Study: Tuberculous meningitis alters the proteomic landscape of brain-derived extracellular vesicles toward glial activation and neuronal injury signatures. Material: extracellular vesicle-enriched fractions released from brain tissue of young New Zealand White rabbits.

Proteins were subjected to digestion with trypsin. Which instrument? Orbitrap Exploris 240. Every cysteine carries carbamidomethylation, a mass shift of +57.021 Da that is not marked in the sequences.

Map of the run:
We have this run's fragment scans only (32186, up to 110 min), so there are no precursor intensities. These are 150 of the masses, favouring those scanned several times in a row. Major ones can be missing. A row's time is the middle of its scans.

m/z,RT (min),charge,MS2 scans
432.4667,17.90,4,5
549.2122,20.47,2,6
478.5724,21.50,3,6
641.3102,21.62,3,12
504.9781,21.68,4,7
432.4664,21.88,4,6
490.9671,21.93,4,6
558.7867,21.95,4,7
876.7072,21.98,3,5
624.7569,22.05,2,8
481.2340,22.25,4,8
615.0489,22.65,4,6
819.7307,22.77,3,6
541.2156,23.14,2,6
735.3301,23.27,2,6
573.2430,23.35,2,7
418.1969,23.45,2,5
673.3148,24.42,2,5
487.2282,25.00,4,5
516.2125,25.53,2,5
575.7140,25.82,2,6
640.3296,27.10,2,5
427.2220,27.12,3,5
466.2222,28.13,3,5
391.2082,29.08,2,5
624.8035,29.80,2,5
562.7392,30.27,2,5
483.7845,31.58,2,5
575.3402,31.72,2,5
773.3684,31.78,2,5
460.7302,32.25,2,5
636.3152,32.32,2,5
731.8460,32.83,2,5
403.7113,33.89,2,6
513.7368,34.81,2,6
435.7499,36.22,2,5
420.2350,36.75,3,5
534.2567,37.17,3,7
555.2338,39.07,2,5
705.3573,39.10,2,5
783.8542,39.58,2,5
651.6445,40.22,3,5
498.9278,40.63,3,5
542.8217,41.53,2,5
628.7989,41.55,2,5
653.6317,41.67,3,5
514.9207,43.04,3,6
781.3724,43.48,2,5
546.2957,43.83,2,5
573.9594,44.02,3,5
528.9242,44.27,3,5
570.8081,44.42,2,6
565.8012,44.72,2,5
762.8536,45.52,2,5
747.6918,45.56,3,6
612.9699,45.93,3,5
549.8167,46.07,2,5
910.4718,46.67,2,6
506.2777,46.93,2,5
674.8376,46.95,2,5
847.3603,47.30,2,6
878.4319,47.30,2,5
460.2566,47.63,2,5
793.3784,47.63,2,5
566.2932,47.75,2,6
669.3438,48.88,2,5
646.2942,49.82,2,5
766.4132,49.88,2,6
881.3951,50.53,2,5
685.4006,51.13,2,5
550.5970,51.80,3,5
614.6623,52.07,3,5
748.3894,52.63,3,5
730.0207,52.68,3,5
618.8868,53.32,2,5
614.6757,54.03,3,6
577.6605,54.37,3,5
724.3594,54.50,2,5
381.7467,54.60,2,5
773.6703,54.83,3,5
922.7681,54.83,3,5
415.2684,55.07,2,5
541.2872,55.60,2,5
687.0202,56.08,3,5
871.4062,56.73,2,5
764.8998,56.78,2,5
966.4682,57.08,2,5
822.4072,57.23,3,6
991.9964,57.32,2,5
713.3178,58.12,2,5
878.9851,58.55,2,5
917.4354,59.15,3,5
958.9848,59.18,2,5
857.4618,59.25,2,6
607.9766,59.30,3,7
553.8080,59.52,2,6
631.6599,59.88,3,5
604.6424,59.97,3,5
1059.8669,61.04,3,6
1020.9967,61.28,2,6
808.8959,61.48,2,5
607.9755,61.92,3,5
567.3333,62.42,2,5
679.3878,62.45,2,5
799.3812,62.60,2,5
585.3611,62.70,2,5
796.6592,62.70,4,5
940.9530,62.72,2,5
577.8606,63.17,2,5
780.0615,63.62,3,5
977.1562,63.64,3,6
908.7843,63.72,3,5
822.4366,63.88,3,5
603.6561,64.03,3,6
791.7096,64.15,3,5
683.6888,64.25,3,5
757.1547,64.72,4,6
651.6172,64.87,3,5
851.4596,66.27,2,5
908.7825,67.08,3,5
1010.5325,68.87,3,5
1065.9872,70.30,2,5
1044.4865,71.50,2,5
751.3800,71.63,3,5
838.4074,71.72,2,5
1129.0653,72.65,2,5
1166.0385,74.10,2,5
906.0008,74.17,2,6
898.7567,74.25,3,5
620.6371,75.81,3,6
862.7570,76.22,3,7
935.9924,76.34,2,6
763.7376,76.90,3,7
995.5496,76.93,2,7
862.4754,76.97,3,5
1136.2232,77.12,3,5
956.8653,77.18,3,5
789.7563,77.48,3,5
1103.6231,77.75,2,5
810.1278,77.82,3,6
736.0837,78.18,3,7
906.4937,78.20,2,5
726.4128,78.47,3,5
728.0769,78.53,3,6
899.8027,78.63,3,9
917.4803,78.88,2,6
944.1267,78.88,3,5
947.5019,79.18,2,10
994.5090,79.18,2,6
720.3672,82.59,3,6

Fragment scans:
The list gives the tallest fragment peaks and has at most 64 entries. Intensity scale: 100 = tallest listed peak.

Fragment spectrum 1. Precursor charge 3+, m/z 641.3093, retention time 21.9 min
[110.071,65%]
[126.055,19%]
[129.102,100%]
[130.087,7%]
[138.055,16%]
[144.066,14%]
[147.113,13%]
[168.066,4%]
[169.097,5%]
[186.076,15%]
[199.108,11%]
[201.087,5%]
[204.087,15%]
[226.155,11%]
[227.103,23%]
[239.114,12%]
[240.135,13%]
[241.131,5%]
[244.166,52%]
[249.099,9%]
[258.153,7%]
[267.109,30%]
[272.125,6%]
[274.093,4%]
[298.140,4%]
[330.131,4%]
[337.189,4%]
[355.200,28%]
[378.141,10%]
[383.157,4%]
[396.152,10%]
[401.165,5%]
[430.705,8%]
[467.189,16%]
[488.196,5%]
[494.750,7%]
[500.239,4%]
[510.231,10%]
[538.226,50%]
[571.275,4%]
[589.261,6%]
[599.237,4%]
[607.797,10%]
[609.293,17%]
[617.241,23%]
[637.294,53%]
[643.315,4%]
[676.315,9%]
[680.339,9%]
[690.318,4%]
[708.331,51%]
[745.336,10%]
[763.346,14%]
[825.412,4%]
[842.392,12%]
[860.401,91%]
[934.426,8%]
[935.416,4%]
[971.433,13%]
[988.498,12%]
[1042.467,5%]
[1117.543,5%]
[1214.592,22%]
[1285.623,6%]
ID: HEEAAVAPEKPSSSEEPK [99%]
Protein: Myristoylated alanine-rich C-kinase substrate (MARCKS, G1SS79)
Assigned peaks:
110.07  imm. H
129.10  y1-H2O
130.09  y1-NH3
147.11  y1
169.10  int AP
199.11  int PE-CO
201.09  int EA
226.16  y2-H2O
227.10  int PE
239.11  a2
244.17  y2
249.10  b2-H2O
267.11  b2
272.13  int EAA
298.14  int APE
330.13  int EEA
355.20  y3-H2O
378.14  b3-H2O
396.15  b3
401.17  int EEAA
430.71  y8++
467.19  b4
488.20  int PSSSE
494.75  y9++
510.23  a5
538.23  b5
571.28  y5-H2O
607.80  y11++
617.24  int PSSSEE
637.29  b6
643.32  y12++
676.32  y6
680.34  a7
690.32  b7-H2O
708.33  b7
745.34  y7-H2O
763.35  y7
842.39  y8-H2O
860.40  y8
934.43  b9
988.50  y9
1117.54  y10
1214.59  y11
1285.62  y12

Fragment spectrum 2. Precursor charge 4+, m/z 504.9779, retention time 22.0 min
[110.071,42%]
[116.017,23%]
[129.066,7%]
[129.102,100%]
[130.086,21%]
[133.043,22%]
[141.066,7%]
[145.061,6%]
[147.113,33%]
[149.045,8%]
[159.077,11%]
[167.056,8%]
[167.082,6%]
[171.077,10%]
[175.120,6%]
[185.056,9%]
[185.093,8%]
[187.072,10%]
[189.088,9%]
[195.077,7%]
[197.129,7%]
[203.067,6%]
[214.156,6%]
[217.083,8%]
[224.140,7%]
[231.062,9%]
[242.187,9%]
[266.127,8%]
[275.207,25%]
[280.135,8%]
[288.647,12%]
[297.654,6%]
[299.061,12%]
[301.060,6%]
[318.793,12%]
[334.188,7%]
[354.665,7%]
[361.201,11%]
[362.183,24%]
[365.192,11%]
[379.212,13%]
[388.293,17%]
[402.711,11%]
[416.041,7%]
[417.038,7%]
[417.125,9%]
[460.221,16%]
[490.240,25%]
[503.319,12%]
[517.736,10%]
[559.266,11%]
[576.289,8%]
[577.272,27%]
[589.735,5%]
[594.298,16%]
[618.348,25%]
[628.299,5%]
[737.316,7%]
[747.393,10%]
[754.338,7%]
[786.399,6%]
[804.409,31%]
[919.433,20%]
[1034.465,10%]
ID: QLHQSCQTDDGEDDLKK [99%]
Protein: COP9 signalosome complex subunit 2 (COPS2, G1SR16)
Assigned peaks:
110.07  imm. H
129.10  y1-H2O
130.09  y1-NH3
133.04  imm. C(cam)
147.11  y1
159.08  int GE-CO
187.07  int GE
189.09  int TD-CO
203.07  int DD-CO
214.16  a2
217.08  int TD
224.14  b2-H2O
231.06  int DD
242.19  int LK
266.13  int HQ
275.21  y2
288.65  b5-H2O++
297.65  b5++
361.20  b3-H2O
362.18  b3-NH3
365.19  y6-H2O++
379.21  b3
388.29  y3
402.71  y7++
417.13  int DDGE
460.22  y8++
490.24  b4-NH3
503.32  y4
517.74  y9++
576.29  b5-H2O
577.27  b5-NH3
594.30  b5
618.35  y5
737.32  b6-NH3
747.39  y6
754.34  b6
786.40  y7-H2O
804.41  y7
919.43  y8
1034.47  y9

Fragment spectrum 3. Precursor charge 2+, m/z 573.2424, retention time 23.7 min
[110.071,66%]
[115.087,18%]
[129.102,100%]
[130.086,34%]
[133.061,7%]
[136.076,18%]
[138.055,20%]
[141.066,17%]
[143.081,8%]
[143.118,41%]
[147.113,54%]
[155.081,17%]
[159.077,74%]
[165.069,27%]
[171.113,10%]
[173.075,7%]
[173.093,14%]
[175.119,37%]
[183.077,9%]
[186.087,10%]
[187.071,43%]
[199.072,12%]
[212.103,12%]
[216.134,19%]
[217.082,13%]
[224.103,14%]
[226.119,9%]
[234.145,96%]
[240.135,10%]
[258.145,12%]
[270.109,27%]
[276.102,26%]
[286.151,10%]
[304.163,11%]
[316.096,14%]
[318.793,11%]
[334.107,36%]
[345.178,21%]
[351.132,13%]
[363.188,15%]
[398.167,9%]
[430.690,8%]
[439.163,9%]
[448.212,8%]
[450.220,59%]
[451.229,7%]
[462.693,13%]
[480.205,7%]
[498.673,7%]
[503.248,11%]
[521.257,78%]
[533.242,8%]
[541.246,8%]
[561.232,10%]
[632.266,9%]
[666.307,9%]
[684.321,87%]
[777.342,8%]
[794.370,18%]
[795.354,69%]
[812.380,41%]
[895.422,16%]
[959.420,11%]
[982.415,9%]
ID: DAM(ox)QYASESK [99%]
Protein: Clathrin heavy chain (CLTC, A0A5F9DCD4)
Assigned peaks:
129.10  y1-H2O
130.09  y1-NH3
136.08  imm. Y
147.11  y1
159.08  a2
187.07  b2
199.07  int SE-H2O
216.13  y2-H2O
217.08  int SE
234.15  y2
270.11  b3-CH4SO
276.10  int M(ox)Q
316.10  b3-H2O
334.11  b3
345.18  y3-H2O
363.19  y3
398.17  b4-CH4SO
439.16  int M(ox)QY
450.22  y4
503.25  y5-H2O
521.26  y5
541.25  precursor-CH4SO++
561.23  b5-CH4SO
632.27  b6-CH4SO
666.31  y6-H2O
684.32  y6
794.37  y7-H2O
795.35  y7-NH3
812.38  y7
895.42  y8-CH4SO
959.42  y8

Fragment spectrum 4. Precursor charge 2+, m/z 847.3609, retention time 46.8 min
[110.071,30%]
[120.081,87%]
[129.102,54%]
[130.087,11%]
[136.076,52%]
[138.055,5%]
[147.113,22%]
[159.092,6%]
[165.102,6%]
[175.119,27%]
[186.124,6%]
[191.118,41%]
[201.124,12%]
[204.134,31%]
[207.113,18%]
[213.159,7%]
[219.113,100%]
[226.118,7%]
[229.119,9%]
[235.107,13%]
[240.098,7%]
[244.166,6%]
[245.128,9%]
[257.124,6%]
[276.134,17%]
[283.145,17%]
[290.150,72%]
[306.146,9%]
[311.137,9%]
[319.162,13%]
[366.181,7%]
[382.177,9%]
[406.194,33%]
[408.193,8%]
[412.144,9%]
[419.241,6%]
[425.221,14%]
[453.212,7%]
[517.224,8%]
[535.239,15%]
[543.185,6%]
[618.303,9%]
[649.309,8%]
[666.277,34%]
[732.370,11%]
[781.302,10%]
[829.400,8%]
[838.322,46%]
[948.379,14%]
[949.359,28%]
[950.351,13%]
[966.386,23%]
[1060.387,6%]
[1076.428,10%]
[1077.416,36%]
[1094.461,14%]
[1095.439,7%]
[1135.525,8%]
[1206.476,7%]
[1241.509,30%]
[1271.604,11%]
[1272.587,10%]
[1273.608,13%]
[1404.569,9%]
ID: FAAYFQQGDMESN(deam)GK [99%]
Protein: Glucose-6-phosphate isomerase (GPI, Q9N1E2)
Assigned peaks:
120.08  imm. F
129.10  y1-H2O
130.09  y1-NH3
136.08  imm. Y
147.11  y1
186.12  y2-H2O
191.12  a2
204.13  y2
207.11  int AY-CO
219.11  b2
235.11  int AY
257.12  int QQ
276.13  int FQ
283.15  int YF-CO
290.15  b3
306.15  int AAY
311.14  int YF
319.16  y3
382.18  int AYF
406.19  y4
425.22  a4
453.21  b4
517.22  y5-H2O
535.24  y5
666.28  y6
781.30  y7
838.32  y8
948.38  y9-H2O
949.36  y9-NH3
966.39  y9
1076.43  y10-H2O
1077.42  y10-NH3
1241.51  y11
1404.57  y12

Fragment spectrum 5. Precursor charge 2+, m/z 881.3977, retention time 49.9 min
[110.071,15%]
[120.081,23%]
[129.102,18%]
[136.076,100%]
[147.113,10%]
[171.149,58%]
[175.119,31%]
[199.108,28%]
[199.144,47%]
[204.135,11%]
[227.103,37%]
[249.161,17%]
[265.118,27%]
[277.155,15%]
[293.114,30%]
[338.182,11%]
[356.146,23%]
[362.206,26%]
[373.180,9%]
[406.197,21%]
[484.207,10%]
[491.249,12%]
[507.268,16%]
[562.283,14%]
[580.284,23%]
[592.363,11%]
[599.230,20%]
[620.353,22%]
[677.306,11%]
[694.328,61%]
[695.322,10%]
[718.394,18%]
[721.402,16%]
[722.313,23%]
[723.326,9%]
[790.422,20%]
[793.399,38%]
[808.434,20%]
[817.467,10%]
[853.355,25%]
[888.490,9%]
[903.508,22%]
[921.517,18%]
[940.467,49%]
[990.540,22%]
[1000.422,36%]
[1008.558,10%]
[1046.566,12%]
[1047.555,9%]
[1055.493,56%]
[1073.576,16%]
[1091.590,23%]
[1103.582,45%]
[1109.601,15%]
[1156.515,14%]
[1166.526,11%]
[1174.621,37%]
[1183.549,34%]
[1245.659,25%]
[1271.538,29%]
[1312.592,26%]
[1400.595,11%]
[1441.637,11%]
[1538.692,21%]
ID: VVYEN(deam)GVFMCAEGTGK [99%]
Protein: Dihydropyrimidinase-related protein 5 (DPYSL5, A0A5F9DL31)
Assigned peaks:
120.08  imm. F
129.10  y1-H2O
136.08  imm. Y
147.11  y1
171.15  a2
199.14  b2
204.14  y2
362.21  b3
491.25  b4
562.28  y6
722.31  y7
853.36  y8
1000.42  y9
1156.52  y11
1271.54  b11
1400.60  b12

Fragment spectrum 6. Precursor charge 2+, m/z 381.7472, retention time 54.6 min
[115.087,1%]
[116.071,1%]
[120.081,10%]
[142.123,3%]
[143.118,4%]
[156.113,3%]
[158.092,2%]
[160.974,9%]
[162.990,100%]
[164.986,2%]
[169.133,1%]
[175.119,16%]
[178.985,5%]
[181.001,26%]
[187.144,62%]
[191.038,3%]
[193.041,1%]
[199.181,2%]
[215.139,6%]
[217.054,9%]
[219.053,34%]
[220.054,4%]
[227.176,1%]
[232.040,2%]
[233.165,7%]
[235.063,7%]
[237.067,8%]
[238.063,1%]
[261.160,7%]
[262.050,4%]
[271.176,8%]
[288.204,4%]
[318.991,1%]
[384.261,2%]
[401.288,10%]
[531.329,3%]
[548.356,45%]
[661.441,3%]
ID: LFIGGKK [60%] or anything else [40%]
Protein: Ceramide glucosyltransferase (UGCG, A0A5F9CRI6), if the peptide is right
Assigned peaks:
120.08  imm. F
233.17  a2
261.16  b2

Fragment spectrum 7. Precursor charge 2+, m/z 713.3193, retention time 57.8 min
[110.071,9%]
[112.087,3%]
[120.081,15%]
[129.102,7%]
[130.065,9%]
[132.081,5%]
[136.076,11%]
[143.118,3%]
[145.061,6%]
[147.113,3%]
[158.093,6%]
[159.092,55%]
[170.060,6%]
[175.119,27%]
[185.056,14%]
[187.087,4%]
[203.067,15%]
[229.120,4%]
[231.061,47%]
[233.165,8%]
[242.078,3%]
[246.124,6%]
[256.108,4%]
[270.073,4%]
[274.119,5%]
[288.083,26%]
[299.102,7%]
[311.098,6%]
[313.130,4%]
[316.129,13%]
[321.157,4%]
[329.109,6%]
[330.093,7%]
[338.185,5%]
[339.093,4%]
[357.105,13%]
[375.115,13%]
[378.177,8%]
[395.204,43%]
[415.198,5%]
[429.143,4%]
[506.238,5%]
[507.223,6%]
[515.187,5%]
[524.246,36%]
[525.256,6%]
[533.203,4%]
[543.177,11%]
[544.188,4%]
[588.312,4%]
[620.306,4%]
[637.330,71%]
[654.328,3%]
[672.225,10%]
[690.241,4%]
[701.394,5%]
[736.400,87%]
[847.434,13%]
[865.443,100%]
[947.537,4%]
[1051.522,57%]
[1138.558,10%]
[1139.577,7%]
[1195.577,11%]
ID: DDGSWEVIEGYR [99%]
Protein: Glutamate dehydrogenase 1, mitochondrial (GLUD1, A0A5F9D173)
Assigned peaks:
112.09  imm. R-NH3
136.08  imm. Y
145.06  int GS
158.09  y1-NH3
159.09  imm. W
175.12  y1
203.07  a2
229.12  int EV
231.06  b2
246.12  int SW-CO
256.11  int SW-H2O
270.07  b3-H2O
274.12  int SW
288.08  b3
316.13  int WE
321.16  y2-NH3
338.19  y2
357.11  b4-H2O
375.12  b4
378.18  y3-NH3
395.20  y3
415.20  int WEV
506.24  y4-H2O
507.22  y4-NH3
524.25  y4
620.31  y5-NH3
637.33  y5
672.23  b6-H2O
690.24  b6
736.40  y6
847.43  y7-H2O
865.44  y7
1051.52  y8
1138.56  y9
1195.58  y10

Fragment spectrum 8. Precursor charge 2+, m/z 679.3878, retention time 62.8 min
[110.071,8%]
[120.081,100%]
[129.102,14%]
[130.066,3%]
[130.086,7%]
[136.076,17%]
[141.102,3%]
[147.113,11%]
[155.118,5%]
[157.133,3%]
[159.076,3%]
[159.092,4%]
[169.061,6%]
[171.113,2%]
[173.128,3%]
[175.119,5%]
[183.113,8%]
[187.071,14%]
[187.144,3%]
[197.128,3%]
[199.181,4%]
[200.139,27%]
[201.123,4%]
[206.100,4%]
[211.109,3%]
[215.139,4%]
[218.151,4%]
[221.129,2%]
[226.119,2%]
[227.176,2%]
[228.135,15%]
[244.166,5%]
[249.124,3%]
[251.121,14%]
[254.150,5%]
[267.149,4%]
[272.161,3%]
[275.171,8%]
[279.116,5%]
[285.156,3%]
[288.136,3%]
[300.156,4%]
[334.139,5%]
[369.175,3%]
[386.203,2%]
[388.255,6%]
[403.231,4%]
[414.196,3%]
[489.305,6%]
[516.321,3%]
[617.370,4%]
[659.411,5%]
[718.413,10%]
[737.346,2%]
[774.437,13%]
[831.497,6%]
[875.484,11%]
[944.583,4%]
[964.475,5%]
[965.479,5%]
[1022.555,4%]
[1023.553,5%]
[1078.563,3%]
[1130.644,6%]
ID: NLGELITTLNAAK [99%]
Protein: Triosephosphate isomerase (TPI1, P00939)
Assigned peaks:
129.10  y1-H2O
130.09  y1-NH3
147.11  y1
200.14  a2
201.12  y2-NH3
211.11  b2-NH3
218.15  y2
228.14  b2
267.15  b3-H2O
272.16  y3-NH3
285.16  b3
300.16  int LGE
386.20  y4-NH3
403.23  y4
414.20  b4
516.32  y5
617.37  y6
718.41  y7
831.50  y8
944.58  y9
1130.64  y11

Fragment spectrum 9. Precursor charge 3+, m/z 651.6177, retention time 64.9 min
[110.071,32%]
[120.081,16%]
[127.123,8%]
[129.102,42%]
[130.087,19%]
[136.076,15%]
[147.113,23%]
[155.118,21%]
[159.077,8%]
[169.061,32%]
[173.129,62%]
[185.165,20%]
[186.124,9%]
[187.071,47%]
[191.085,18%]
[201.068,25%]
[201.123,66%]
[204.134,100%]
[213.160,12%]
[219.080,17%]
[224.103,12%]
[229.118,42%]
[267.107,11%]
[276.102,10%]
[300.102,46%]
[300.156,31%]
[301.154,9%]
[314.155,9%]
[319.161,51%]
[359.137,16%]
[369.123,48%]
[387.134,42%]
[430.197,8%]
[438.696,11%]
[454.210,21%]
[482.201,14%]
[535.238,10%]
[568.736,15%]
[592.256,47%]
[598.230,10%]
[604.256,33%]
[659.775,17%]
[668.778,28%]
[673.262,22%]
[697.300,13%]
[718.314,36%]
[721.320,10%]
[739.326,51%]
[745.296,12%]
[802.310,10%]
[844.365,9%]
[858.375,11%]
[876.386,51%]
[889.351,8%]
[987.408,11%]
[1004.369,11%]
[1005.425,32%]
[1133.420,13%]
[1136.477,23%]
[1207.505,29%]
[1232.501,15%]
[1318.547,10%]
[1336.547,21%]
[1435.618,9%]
ID: EGMSIVEAMEHFGSEN(deam)GK [99%]
Protein: Peptidyl-prolyl cis-trans isomerase A (PPIA, Q9TTC6)
Assigned peaks:
110.07  imm. H
120.08  imm. F
129.10  y1-H2O
130.09  y1-NH3
147.11  y1
159.08  a2
169.06  b2-H2O
173.13  int SI-CO
185.17  int IV-CO
186.12  y2-H2O
187.07  b2
191.09  int MS-CO
201.07  int MS-H2O
201.12  int SI
204.13  y2
213.16  int IV
219.08  int MS
229.12  int VE
267.11  int EH
276.10  int GMS
300.10  b3-H2O
300.16  int VEA
319.16  y3
387.13  b4-H2O
430.20  y4-H2O
438.70  y8++
535.24  y5
568.74  y10++
592.26  y6
604.26  y11++
659.78  y12-H2O++
668.78  y12++
718.31  y13++
721.32  y7-H2O
739.33  y7
858.38  y8-H2O
876.39  y8
987.41  y9-H2O
1005.43  y9
1136.48  y10
1207.51  y11
1318.55  y12-H2O
1336.55  y12
1435.62  y13

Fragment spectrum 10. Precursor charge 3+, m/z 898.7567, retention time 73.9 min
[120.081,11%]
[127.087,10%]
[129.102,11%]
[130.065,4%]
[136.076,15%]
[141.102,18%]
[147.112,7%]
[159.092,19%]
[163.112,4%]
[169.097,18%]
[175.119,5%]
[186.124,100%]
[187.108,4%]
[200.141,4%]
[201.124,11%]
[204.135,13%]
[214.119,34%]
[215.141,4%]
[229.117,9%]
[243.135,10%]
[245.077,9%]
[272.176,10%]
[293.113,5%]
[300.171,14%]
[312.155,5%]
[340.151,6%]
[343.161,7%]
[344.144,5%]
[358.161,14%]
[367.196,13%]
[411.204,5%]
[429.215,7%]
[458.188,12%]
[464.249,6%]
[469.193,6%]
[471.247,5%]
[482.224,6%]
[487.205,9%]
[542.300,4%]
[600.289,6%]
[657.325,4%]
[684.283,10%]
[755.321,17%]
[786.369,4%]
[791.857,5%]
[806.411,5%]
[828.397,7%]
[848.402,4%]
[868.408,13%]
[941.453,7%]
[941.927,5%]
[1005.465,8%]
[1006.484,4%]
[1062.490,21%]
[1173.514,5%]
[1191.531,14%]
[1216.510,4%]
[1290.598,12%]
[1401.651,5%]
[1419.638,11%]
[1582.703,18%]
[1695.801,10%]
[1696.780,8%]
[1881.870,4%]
ID: NVEDIELWLYEVEGHLASDDYGK [99%]
Protein: Spectrin alpha chain, non-erythrocytic 1 (SPTAN1, G1T346)
Assigned peaks:
129.10  y1-H2O
136.08  imm. Y
147.11  y1
159.09  imm. W
186.12  a2
187.11  y2-NH3
201.12  int VE-CO
204.14  y2
214.12  b2
215.14  int IE-CO
229.12  int VE
243.14  int IE
245.08  int ED
272.18  int LW-CO
293.11  int YE
300.17  int LW
340.15  int EDI-H2O
343.16  b3
344.14  int VED
358.16  int EDI
367.20  y3
411.20  int ELW-H2O
429.22  int ELW
458.19  b4
471.25  int DIEL
482.22  y4
487.21  int EDIE
542.30  int IELW
684.28  y6
755.32  y7
791.86  y14++
848.40  y15++
868.41  y8
1005.47  y9
1062.49  y10
1173.51  y11-H2O
1191.53  y11
1290.60  y12
1419.64  y13
1582.70  y14
1695.80  y15
1881.87  y16

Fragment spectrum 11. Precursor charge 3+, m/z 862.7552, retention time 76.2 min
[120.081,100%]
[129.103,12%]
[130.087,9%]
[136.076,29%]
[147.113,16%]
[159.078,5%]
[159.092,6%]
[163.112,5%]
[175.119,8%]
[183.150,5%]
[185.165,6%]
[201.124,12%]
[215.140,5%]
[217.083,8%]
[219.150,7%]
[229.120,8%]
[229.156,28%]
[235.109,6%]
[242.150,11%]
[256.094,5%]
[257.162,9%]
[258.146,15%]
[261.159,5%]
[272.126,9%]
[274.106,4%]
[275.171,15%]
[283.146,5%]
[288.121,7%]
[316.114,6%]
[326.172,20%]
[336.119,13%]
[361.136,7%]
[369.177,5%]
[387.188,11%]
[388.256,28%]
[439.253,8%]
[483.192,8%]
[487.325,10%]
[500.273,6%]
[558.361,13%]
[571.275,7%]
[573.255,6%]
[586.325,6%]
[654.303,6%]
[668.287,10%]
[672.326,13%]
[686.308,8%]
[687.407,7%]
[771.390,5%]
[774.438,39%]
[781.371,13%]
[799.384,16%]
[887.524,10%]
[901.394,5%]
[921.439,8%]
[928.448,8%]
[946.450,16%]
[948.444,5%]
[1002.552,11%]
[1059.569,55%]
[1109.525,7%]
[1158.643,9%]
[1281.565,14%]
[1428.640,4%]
ID: ASDSPIDLFYGDFVGDISEAVIQK [99%]
Protein: Guanine deaminase (GDA, G1T386)
Assigned peaks:
120.08  imm. F
129.10  y1-H2O
130.09  y1-NH3
136.08  imm. Y
147.11  y1
159.08  b2
201.12  int IS
217.08  int SE
229.12  int ID
242.15  int IQ
256.09  b3-H2O
257.16  y2-H2O
258.15  y2-NH3
261.16  int LF
272.13  int VGD
274.11  b3
275.17  y2
288.12  int SEA
326.17  int PID
336.12  int YGD
361.14  b4
387.19  int SEAV
388.26  y3
439.25  int PIDL
483.19  int FYGD
487.33  y4
558.36  y5
571.28  b6
586.33  int PIDLF
668.29  b7-H2O
686.31  b7
687.41  y6
771.39  a8
774.44  y7
781.37  b8-H2O
799.38  b8
887.52  y8
928.45  b9-H2O
946.45  b9
1002.55  y9
1059.57  y10
1109.53  b10
1158.64  y11
1281.57  b12
1428.64  b13

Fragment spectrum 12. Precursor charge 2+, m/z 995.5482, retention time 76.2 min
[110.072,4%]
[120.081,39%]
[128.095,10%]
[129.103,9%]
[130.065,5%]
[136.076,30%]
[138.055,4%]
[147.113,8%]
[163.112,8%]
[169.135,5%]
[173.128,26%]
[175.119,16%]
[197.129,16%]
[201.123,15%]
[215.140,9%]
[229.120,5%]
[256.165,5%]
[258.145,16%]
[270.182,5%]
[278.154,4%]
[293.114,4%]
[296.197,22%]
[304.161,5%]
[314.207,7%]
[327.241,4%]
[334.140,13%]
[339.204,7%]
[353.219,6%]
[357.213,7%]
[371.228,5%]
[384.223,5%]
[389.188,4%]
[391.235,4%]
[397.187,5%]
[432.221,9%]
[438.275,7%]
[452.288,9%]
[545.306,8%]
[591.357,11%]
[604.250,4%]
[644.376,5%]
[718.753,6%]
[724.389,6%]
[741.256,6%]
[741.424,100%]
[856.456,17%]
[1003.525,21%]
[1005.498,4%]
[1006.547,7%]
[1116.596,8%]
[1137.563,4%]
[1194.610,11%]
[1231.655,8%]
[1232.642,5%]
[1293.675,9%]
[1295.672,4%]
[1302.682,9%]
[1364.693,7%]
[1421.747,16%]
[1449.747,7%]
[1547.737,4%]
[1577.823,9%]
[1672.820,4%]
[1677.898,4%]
ID: ITVVGVGAVGMACAISILMK [99%]
Protein: L-lactate dehydrogenase A chain (LDHA, P13491)
Assigned peaks:
129.10  y1-H2O
147.11  y1
197.13  b2-H2O
215.14  b2
256.17  int VVG
278.15  y2
296.20  b3-H2O
314.21  b3
357.21  int TVVG
391.24  y3
452.29  b5-H2O
591.36  y5
1006.55  y9
1194.61  y11
1293.68  y12
1364.69  y13
1421.75  y14
1577.82  y16

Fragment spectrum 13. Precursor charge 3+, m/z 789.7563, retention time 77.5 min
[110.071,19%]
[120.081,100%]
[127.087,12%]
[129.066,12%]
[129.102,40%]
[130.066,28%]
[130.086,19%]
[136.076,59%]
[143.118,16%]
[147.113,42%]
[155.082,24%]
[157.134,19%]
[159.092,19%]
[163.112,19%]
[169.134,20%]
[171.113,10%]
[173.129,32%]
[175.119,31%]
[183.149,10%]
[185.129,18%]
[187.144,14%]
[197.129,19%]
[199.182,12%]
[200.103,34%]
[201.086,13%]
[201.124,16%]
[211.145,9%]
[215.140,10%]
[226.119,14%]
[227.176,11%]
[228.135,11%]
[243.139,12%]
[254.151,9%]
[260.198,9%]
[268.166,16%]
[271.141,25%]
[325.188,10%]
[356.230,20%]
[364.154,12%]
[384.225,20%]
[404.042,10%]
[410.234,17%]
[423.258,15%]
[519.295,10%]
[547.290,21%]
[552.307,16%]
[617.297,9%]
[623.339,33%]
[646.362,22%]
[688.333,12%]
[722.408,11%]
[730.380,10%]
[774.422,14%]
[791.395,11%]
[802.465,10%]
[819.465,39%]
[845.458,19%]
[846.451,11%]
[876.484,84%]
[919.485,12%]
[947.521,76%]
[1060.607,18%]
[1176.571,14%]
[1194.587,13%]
ID: AGAALYVQAFDSLLAGPVAEYLK [99%]
Protein: Adenylyl cyclase-associated protein (CAP1, G1T432)
Assigned peaks:
120.08  imm. F
127.09  int GP-CO
129.07  b2
129.10  y1-H2O
130.09  y1-NH3
136.08  imm. Y
143.12  int VA-CO
147.11  y1
155.08  int GP
157.13  int AL-CO
169.13  int PV-CO
171.11  int VA
173.13  int SL-CO
185.13  int AL
197.13  int PV
199.18  int LL-CO
200.10  b3
201.09  int AE
201.12  int SL
226.12  int AGP
227.18  int LL
228.14  int VQ
254.15  int GPV
260.20  y2
268.17  int PVA
271.14  b4
325.19  int AGPV
356.23  a5
364.15  int AEY
384.23  b5
410.23  y7++
423.26  y3
519.30  a6
547.29  b6
552.31  y4
623.34  y5
646.36  b7
722.41  y6
774.42  b8
819.47  y7
845.46  b9
876.48  y8
947.52  y9
1060.61  y10
1176.57  b12-H2O
1194.59  b12

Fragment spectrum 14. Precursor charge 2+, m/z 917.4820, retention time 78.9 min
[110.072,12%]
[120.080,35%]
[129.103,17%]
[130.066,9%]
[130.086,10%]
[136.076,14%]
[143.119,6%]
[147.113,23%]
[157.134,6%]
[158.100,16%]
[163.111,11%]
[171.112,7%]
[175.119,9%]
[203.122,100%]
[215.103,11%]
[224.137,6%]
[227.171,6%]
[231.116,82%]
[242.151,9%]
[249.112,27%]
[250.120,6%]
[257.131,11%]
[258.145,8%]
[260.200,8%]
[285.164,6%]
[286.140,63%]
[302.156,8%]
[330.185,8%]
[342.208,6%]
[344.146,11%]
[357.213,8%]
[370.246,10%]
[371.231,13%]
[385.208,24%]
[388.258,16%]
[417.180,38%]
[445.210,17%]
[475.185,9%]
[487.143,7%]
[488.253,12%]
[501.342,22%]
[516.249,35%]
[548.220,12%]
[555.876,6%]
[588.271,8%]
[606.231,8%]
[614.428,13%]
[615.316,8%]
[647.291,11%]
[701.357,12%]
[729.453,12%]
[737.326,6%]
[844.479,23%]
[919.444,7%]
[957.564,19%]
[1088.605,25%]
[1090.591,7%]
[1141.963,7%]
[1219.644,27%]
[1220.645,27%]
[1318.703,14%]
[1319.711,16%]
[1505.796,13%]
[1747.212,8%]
ID: MVVDAVMMLDDLLQLK [99%]
Protein: T-complex protein 1 subunit eta (B6V9S8)
Assigned peaks:
129.10  y1-H2O
130.09  y1-NH3
143.12  int AV-CO
147.11  y1
171.11  int AV
203.12  a2
215.10  int VD
231.12  b2
242.15  int LQ
260.20  y2
286.14  int VDA
302.16  int AVM
330.19  b3
344.15  int LDD
370.25  y3-H2O
371.23  y3-NH3
385.21  int VVDA
388.26  y3
417.18  int DAVM
445.21  b4
475.19  int MLDD
488.25  a5
501.34  y4
516.25  b5
614.43  y5
615.32  b6
729.45  y6
844.48  y7
957.56  y8
1088.61  y9
1219.64  y10
1220.65  y10 M+1
1318.70  y11
1319.71  y11 M+1

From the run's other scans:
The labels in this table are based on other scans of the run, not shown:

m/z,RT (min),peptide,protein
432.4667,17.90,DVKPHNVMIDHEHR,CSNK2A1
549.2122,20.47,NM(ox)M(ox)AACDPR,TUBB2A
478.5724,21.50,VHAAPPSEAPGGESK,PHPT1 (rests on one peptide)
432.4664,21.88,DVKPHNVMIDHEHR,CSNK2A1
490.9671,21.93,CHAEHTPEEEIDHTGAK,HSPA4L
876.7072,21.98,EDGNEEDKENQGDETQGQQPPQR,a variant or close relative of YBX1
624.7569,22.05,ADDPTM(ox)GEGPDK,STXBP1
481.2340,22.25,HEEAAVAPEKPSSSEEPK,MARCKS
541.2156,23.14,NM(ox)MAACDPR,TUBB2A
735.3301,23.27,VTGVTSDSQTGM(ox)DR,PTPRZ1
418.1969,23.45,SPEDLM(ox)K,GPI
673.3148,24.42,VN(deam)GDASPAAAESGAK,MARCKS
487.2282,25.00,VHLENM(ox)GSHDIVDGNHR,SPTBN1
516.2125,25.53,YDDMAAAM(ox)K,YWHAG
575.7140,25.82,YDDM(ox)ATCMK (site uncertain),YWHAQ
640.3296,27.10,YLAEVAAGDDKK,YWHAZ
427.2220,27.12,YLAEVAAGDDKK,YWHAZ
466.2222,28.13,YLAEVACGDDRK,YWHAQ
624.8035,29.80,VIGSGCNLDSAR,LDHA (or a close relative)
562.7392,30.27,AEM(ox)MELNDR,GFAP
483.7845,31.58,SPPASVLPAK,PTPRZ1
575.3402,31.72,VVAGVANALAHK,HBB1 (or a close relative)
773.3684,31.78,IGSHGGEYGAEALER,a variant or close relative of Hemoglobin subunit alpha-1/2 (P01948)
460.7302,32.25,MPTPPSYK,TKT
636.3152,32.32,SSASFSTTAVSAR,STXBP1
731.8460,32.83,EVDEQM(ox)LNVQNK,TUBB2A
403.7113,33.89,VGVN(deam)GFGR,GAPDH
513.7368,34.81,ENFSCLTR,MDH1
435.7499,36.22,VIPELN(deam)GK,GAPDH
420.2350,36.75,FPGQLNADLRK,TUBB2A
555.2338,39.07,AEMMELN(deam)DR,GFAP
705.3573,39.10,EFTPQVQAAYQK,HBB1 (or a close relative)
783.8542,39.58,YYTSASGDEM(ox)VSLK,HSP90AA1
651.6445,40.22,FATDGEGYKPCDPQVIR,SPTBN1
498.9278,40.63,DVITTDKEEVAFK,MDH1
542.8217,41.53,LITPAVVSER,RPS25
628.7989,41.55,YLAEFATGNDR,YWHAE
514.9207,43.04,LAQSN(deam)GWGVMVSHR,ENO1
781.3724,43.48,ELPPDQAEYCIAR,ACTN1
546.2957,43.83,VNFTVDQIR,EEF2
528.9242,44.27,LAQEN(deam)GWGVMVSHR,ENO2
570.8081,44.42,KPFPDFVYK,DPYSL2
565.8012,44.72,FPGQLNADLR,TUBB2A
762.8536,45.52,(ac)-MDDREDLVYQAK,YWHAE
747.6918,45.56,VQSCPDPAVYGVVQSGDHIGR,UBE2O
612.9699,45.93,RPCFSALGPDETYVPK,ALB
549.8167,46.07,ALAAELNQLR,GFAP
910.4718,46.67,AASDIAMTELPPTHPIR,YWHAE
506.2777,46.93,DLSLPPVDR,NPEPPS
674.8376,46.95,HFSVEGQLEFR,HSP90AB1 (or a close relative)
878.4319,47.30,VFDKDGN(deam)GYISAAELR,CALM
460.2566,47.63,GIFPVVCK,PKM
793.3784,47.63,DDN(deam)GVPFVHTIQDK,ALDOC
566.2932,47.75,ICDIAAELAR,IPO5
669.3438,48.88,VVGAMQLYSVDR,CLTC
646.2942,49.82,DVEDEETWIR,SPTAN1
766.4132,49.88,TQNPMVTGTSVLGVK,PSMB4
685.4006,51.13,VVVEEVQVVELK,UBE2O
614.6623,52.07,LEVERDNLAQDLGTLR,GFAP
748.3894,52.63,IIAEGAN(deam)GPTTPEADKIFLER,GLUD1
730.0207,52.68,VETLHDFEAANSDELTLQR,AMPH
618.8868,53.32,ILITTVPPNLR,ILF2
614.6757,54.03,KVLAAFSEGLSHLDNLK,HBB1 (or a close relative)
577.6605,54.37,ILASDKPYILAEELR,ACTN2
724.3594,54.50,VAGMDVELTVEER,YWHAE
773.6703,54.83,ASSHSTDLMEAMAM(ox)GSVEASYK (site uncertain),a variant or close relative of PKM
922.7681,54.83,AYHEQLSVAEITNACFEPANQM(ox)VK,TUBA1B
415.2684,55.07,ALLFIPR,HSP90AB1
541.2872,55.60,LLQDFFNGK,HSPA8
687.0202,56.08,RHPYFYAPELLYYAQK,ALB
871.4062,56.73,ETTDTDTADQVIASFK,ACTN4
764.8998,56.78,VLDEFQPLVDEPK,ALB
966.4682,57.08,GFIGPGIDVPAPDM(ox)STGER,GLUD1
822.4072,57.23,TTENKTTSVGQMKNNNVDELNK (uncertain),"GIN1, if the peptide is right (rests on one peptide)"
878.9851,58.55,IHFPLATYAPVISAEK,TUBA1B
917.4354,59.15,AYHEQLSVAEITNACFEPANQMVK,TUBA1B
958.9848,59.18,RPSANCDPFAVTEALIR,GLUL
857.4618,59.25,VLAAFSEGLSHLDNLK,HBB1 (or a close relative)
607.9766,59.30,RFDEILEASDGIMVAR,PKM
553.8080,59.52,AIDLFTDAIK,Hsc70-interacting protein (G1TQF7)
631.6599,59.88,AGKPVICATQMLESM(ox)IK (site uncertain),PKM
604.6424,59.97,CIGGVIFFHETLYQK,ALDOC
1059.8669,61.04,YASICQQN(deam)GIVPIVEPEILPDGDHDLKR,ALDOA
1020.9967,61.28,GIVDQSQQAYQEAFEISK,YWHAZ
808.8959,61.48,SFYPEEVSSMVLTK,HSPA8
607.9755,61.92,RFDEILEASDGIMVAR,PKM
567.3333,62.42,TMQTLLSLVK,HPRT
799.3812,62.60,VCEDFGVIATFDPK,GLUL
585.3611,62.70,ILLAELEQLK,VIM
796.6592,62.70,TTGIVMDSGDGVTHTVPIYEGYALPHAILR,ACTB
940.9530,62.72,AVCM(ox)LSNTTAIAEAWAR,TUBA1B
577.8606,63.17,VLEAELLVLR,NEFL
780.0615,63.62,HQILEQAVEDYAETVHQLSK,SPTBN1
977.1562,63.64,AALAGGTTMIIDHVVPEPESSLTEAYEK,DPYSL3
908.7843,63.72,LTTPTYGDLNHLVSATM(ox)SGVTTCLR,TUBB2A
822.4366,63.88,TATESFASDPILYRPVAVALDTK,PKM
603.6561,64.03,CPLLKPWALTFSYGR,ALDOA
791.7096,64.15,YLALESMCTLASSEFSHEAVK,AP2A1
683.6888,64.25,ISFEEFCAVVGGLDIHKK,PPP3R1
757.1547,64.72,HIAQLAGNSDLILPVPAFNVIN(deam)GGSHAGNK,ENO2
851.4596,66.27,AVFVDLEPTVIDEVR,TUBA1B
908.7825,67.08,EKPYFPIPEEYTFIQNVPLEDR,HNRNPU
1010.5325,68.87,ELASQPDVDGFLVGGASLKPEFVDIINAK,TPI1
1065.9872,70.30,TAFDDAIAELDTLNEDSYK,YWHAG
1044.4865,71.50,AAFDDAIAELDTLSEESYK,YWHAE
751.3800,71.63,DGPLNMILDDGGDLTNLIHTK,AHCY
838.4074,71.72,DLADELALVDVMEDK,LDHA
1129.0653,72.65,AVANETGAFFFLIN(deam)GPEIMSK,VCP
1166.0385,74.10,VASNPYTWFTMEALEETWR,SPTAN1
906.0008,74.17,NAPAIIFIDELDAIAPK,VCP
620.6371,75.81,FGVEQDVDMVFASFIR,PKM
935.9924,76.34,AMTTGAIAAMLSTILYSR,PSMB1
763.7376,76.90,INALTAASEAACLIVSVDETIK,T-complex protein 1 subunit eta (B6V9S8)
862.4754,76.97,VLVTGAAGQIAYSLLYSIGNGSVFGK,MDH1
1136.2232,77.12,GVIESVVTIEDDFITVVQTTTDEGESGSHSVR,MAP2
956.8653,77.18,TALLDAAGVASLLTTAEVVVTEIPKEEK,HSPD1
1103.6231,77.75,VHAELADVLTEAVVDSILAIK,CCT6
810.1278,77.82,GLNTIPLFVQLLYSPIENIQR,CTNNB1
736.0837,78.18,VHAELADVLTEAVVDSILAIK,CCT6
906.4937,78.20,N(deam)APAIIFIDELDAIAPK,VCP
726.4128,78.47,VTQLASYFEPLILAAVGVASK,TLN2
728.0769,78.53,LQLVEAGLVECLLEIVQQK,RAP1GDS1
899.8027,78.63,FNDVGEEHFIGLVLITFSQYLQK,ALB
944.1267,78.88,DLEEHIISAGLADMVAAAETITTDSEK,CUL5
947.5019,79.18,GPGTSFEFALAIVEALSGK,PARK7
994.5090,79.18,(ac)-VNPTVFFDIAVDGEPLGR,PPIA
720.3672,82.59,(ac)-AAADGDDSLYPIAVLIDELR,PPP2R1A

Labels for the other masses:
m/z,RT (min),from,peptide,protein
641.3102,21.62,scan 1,HEEAAVAPEKPSSSEEPK,MARCKS
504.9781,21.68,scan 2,QLHQSCQTDDGEDDLKK,COPS2
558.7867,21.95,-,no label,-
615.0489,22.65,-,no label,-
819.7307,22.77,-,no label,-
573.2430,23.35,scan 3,DAM(ox)QYASESK,CLTC
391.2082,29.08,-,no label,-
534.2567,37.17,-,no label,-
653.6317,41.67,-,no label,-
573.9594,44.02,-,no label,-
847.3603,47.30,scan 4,FAAYFQQGDMESN(deam)GK,GPI
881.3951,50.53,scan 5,VVYEN(deam)GVFMCAEGTGK,DPYSL5
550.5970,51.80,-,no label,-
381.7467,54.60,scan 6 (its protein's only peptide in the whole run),LFIGGKK (uncertain),"UGCG, if the peptide is right (rests on one peptide)"
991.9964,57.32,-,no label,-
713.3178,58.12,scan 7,DDGSWEVIEGYR,GLUD1
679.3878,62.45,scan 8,NLGELITTLNAAK,TPI1
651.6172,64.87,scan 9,EGMSIVEAMEHFGSEN(deam)GK,PPIA
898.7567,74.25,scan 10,NVEDIELWLYEVEGHLASDDYGK,SPTAN1
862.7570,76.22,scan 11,ASDSPIDLFYGDFVGDISEAVIQK,GDA
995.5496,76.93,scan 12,ITVVGVGAVGMACAISILMK,LDHA
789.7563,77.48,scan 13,AGAALYVQAFDSLLAGPVAEYLK,CAP1
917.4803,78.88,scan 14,MVVDAVMMLDDLLQLK,T-complex protein 1 subunit eta (B6V9S8)

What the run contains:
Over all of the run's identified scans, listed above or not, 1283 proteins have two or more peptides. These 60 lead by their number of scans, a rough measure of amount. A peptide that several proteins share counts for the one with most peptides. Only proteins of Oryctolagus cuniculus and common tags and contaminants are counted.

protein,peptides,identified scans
"Spectrin alpha chain, non-erythrocytic 1 (SPTAN1, G1T346)",182,761
"Spectrin beta chain (SPTBN1, G1SN11)",132,527
"14-3-3 protein epsilon (YWHAE, G1T7R2)",24,368
"Pyruvate kinase PKM (PKM, P11974)",49,342
"Clathrin heavy chain (CLTC, A0A5F9DCD4)",94,315
"Dihydropyrimidinase-related protein 2 (DPYSL2, G1U974)",32,310
"Tubulin beta chain (TUBB2A, A0A5F9DCM6)",43,283
"Creatine kinase B-type (CKB, P00567)",24,273
"Hemoglobin subunit beta-1/2 (HBB1, P02057)",16,241
"Tubulin alpha chain (TUBA1B, A0A5F9CBL0)",33,227
"Fructose-bisphosphate aldolase (ALDOC, G1T652)",25,216
"Fructose-bisphosphate aldolase A (ALDOA, P00883)",24,202
"Heat shock protein HSP 90-beta (HSP90AB1, P30947)",46,185
"Albumin (ALB, P49065)",41,176
"Tyrosine 3-monooxygenase/tryptophan 5-monooxygenase activation protein zeta (YWHAZ, G1SDY5)",17,175
"Actin, cytoplasmic 1 (ACTB, P29751)",21,173
"Transitional endoplasmic reticulum ATPase (VCP, G1SR03)",46,168
"Glial fibrillary acidic protein (GFAP, A0A5F9CMJ0)",30,168
"Actin cross-linking family 7 (MACF1, A0A5F9DUI0)",135,167
"phosphopyruvate hydratase (ENO2, G1SK04)",22,165
"Heat shock protein HSP 90-alpha (HSP90AA1, P30946)",33,157
"CXADR-like membrane protein (HSPA8, A0A5F9C6Y7)",33,154
"Glucose-6-phosphate isomerase (GPI, Q9N1E2)",27,143
"Contactin-1 (CNTN1, G1SX46)",42,134
"Dihydropyrimidinase like 3 (DPYSL3, A0A5F9DCV7)",28,133
Hemoglobin subunit alpha-1/2 (P01948),15,133
"Dihydropyrimidinase-related protein 5 (DPYSL5, A0A5F9DL31)",32,127
"Alpha-1,4 glucan phosphorylase (PYGB, G1SIB9)",42,125
"Rab GDP dissociation inhibitor (GDI1, B7NZQ6)",29,123
"L-lactate dehydrogenase (LDHB, A0A5F9DPL1)",18,122
"Actinin alpha 1 (ACTN1, A0A5F9DRU0)",50,120
"AP complex subunit beta (AP2B1, G1SL02)",59,118
"Glutamate dehydrogenase 1, mitochondrial (GLUD1, A0A5F9D173)",26,118
"Spectrin beta chain (SPTBN2, G1T7I5)",66,117
"Cullin associated and neddylation dissociated 1 (CAND1, G1SN14)",52,113
"Aminopeptidase (NPEPPS, G1U2R2)",43,110
"Syntaxin-binding protein 1 (STXBP1, G1TMP7)",33,108
"Ankyrin 2 (ANK2, A0A5F9CNS6)",65,105
"Microtubule associated protein 1B (MAP1B, A0A5F9DI35)",43,103
"60 kDa heat shock protein, mitochondrial (HSPD1, G1T3Y8)",35,103
"L-lactate dehydrogenase A chain (LDHA, P13491)",21,102
"phosphopyruvate hydratase (ENO1, A0A5F9D471)",19,100
"Vimentin (VIM, G1SWS9)",26,96
IF rod domain-containing protein (G1TPK8),30,95
"Calmodulin (CALM, P62160)",12,93
"Neural cell adhesion molecule 1 (NCAM1, G1SQI4)",28,90
"Phosphoglycerate kinase (LOC100348124, G1T7Z6)",25,90
"T-complex protein 1 subunit epsilon (CCT5, G1TMS5)",36,89
"Heat shock 70 kDa protein 4 (HSPA4, G1SV05)",33,89
"Microtubule associated protein 1A (MAP1A, G1SNP7)",54,87
"Tenascin-R (TNR, G1TEG5)",36,87
T-complex protein 1 subunit eta (B6V9S8),28,87
"Neuronal cell adhesion molecule (NRCAM, A0A5F9DCZ1)",40,86
"Peptidyl-prolyl cis-trans isomerase A (PPIA, Q9TTC6)",14,86
"Heat shock protein 105 kDa (HSPH1, A0A5F9CER0)",38,83
"Microtubule-associated protein (MAP2, A0A5F9CBQ4)",49,82
"Receptor-type tyrosine-protein phosphatase zeta (PTPRZ1, G1T4Z5)",27,82
"Glyceraldehyde-3-phosphate dehydrogenase (GAPDH, P46406)",20,82
"T-complex protein 1 subunit beta (CCT2, A0A5F9DM38)",33,81
"1-phosphatidylinositol 4,5-bisphosphate phosphodiesterase (PLCB1, A0A5F9CT82)",45,77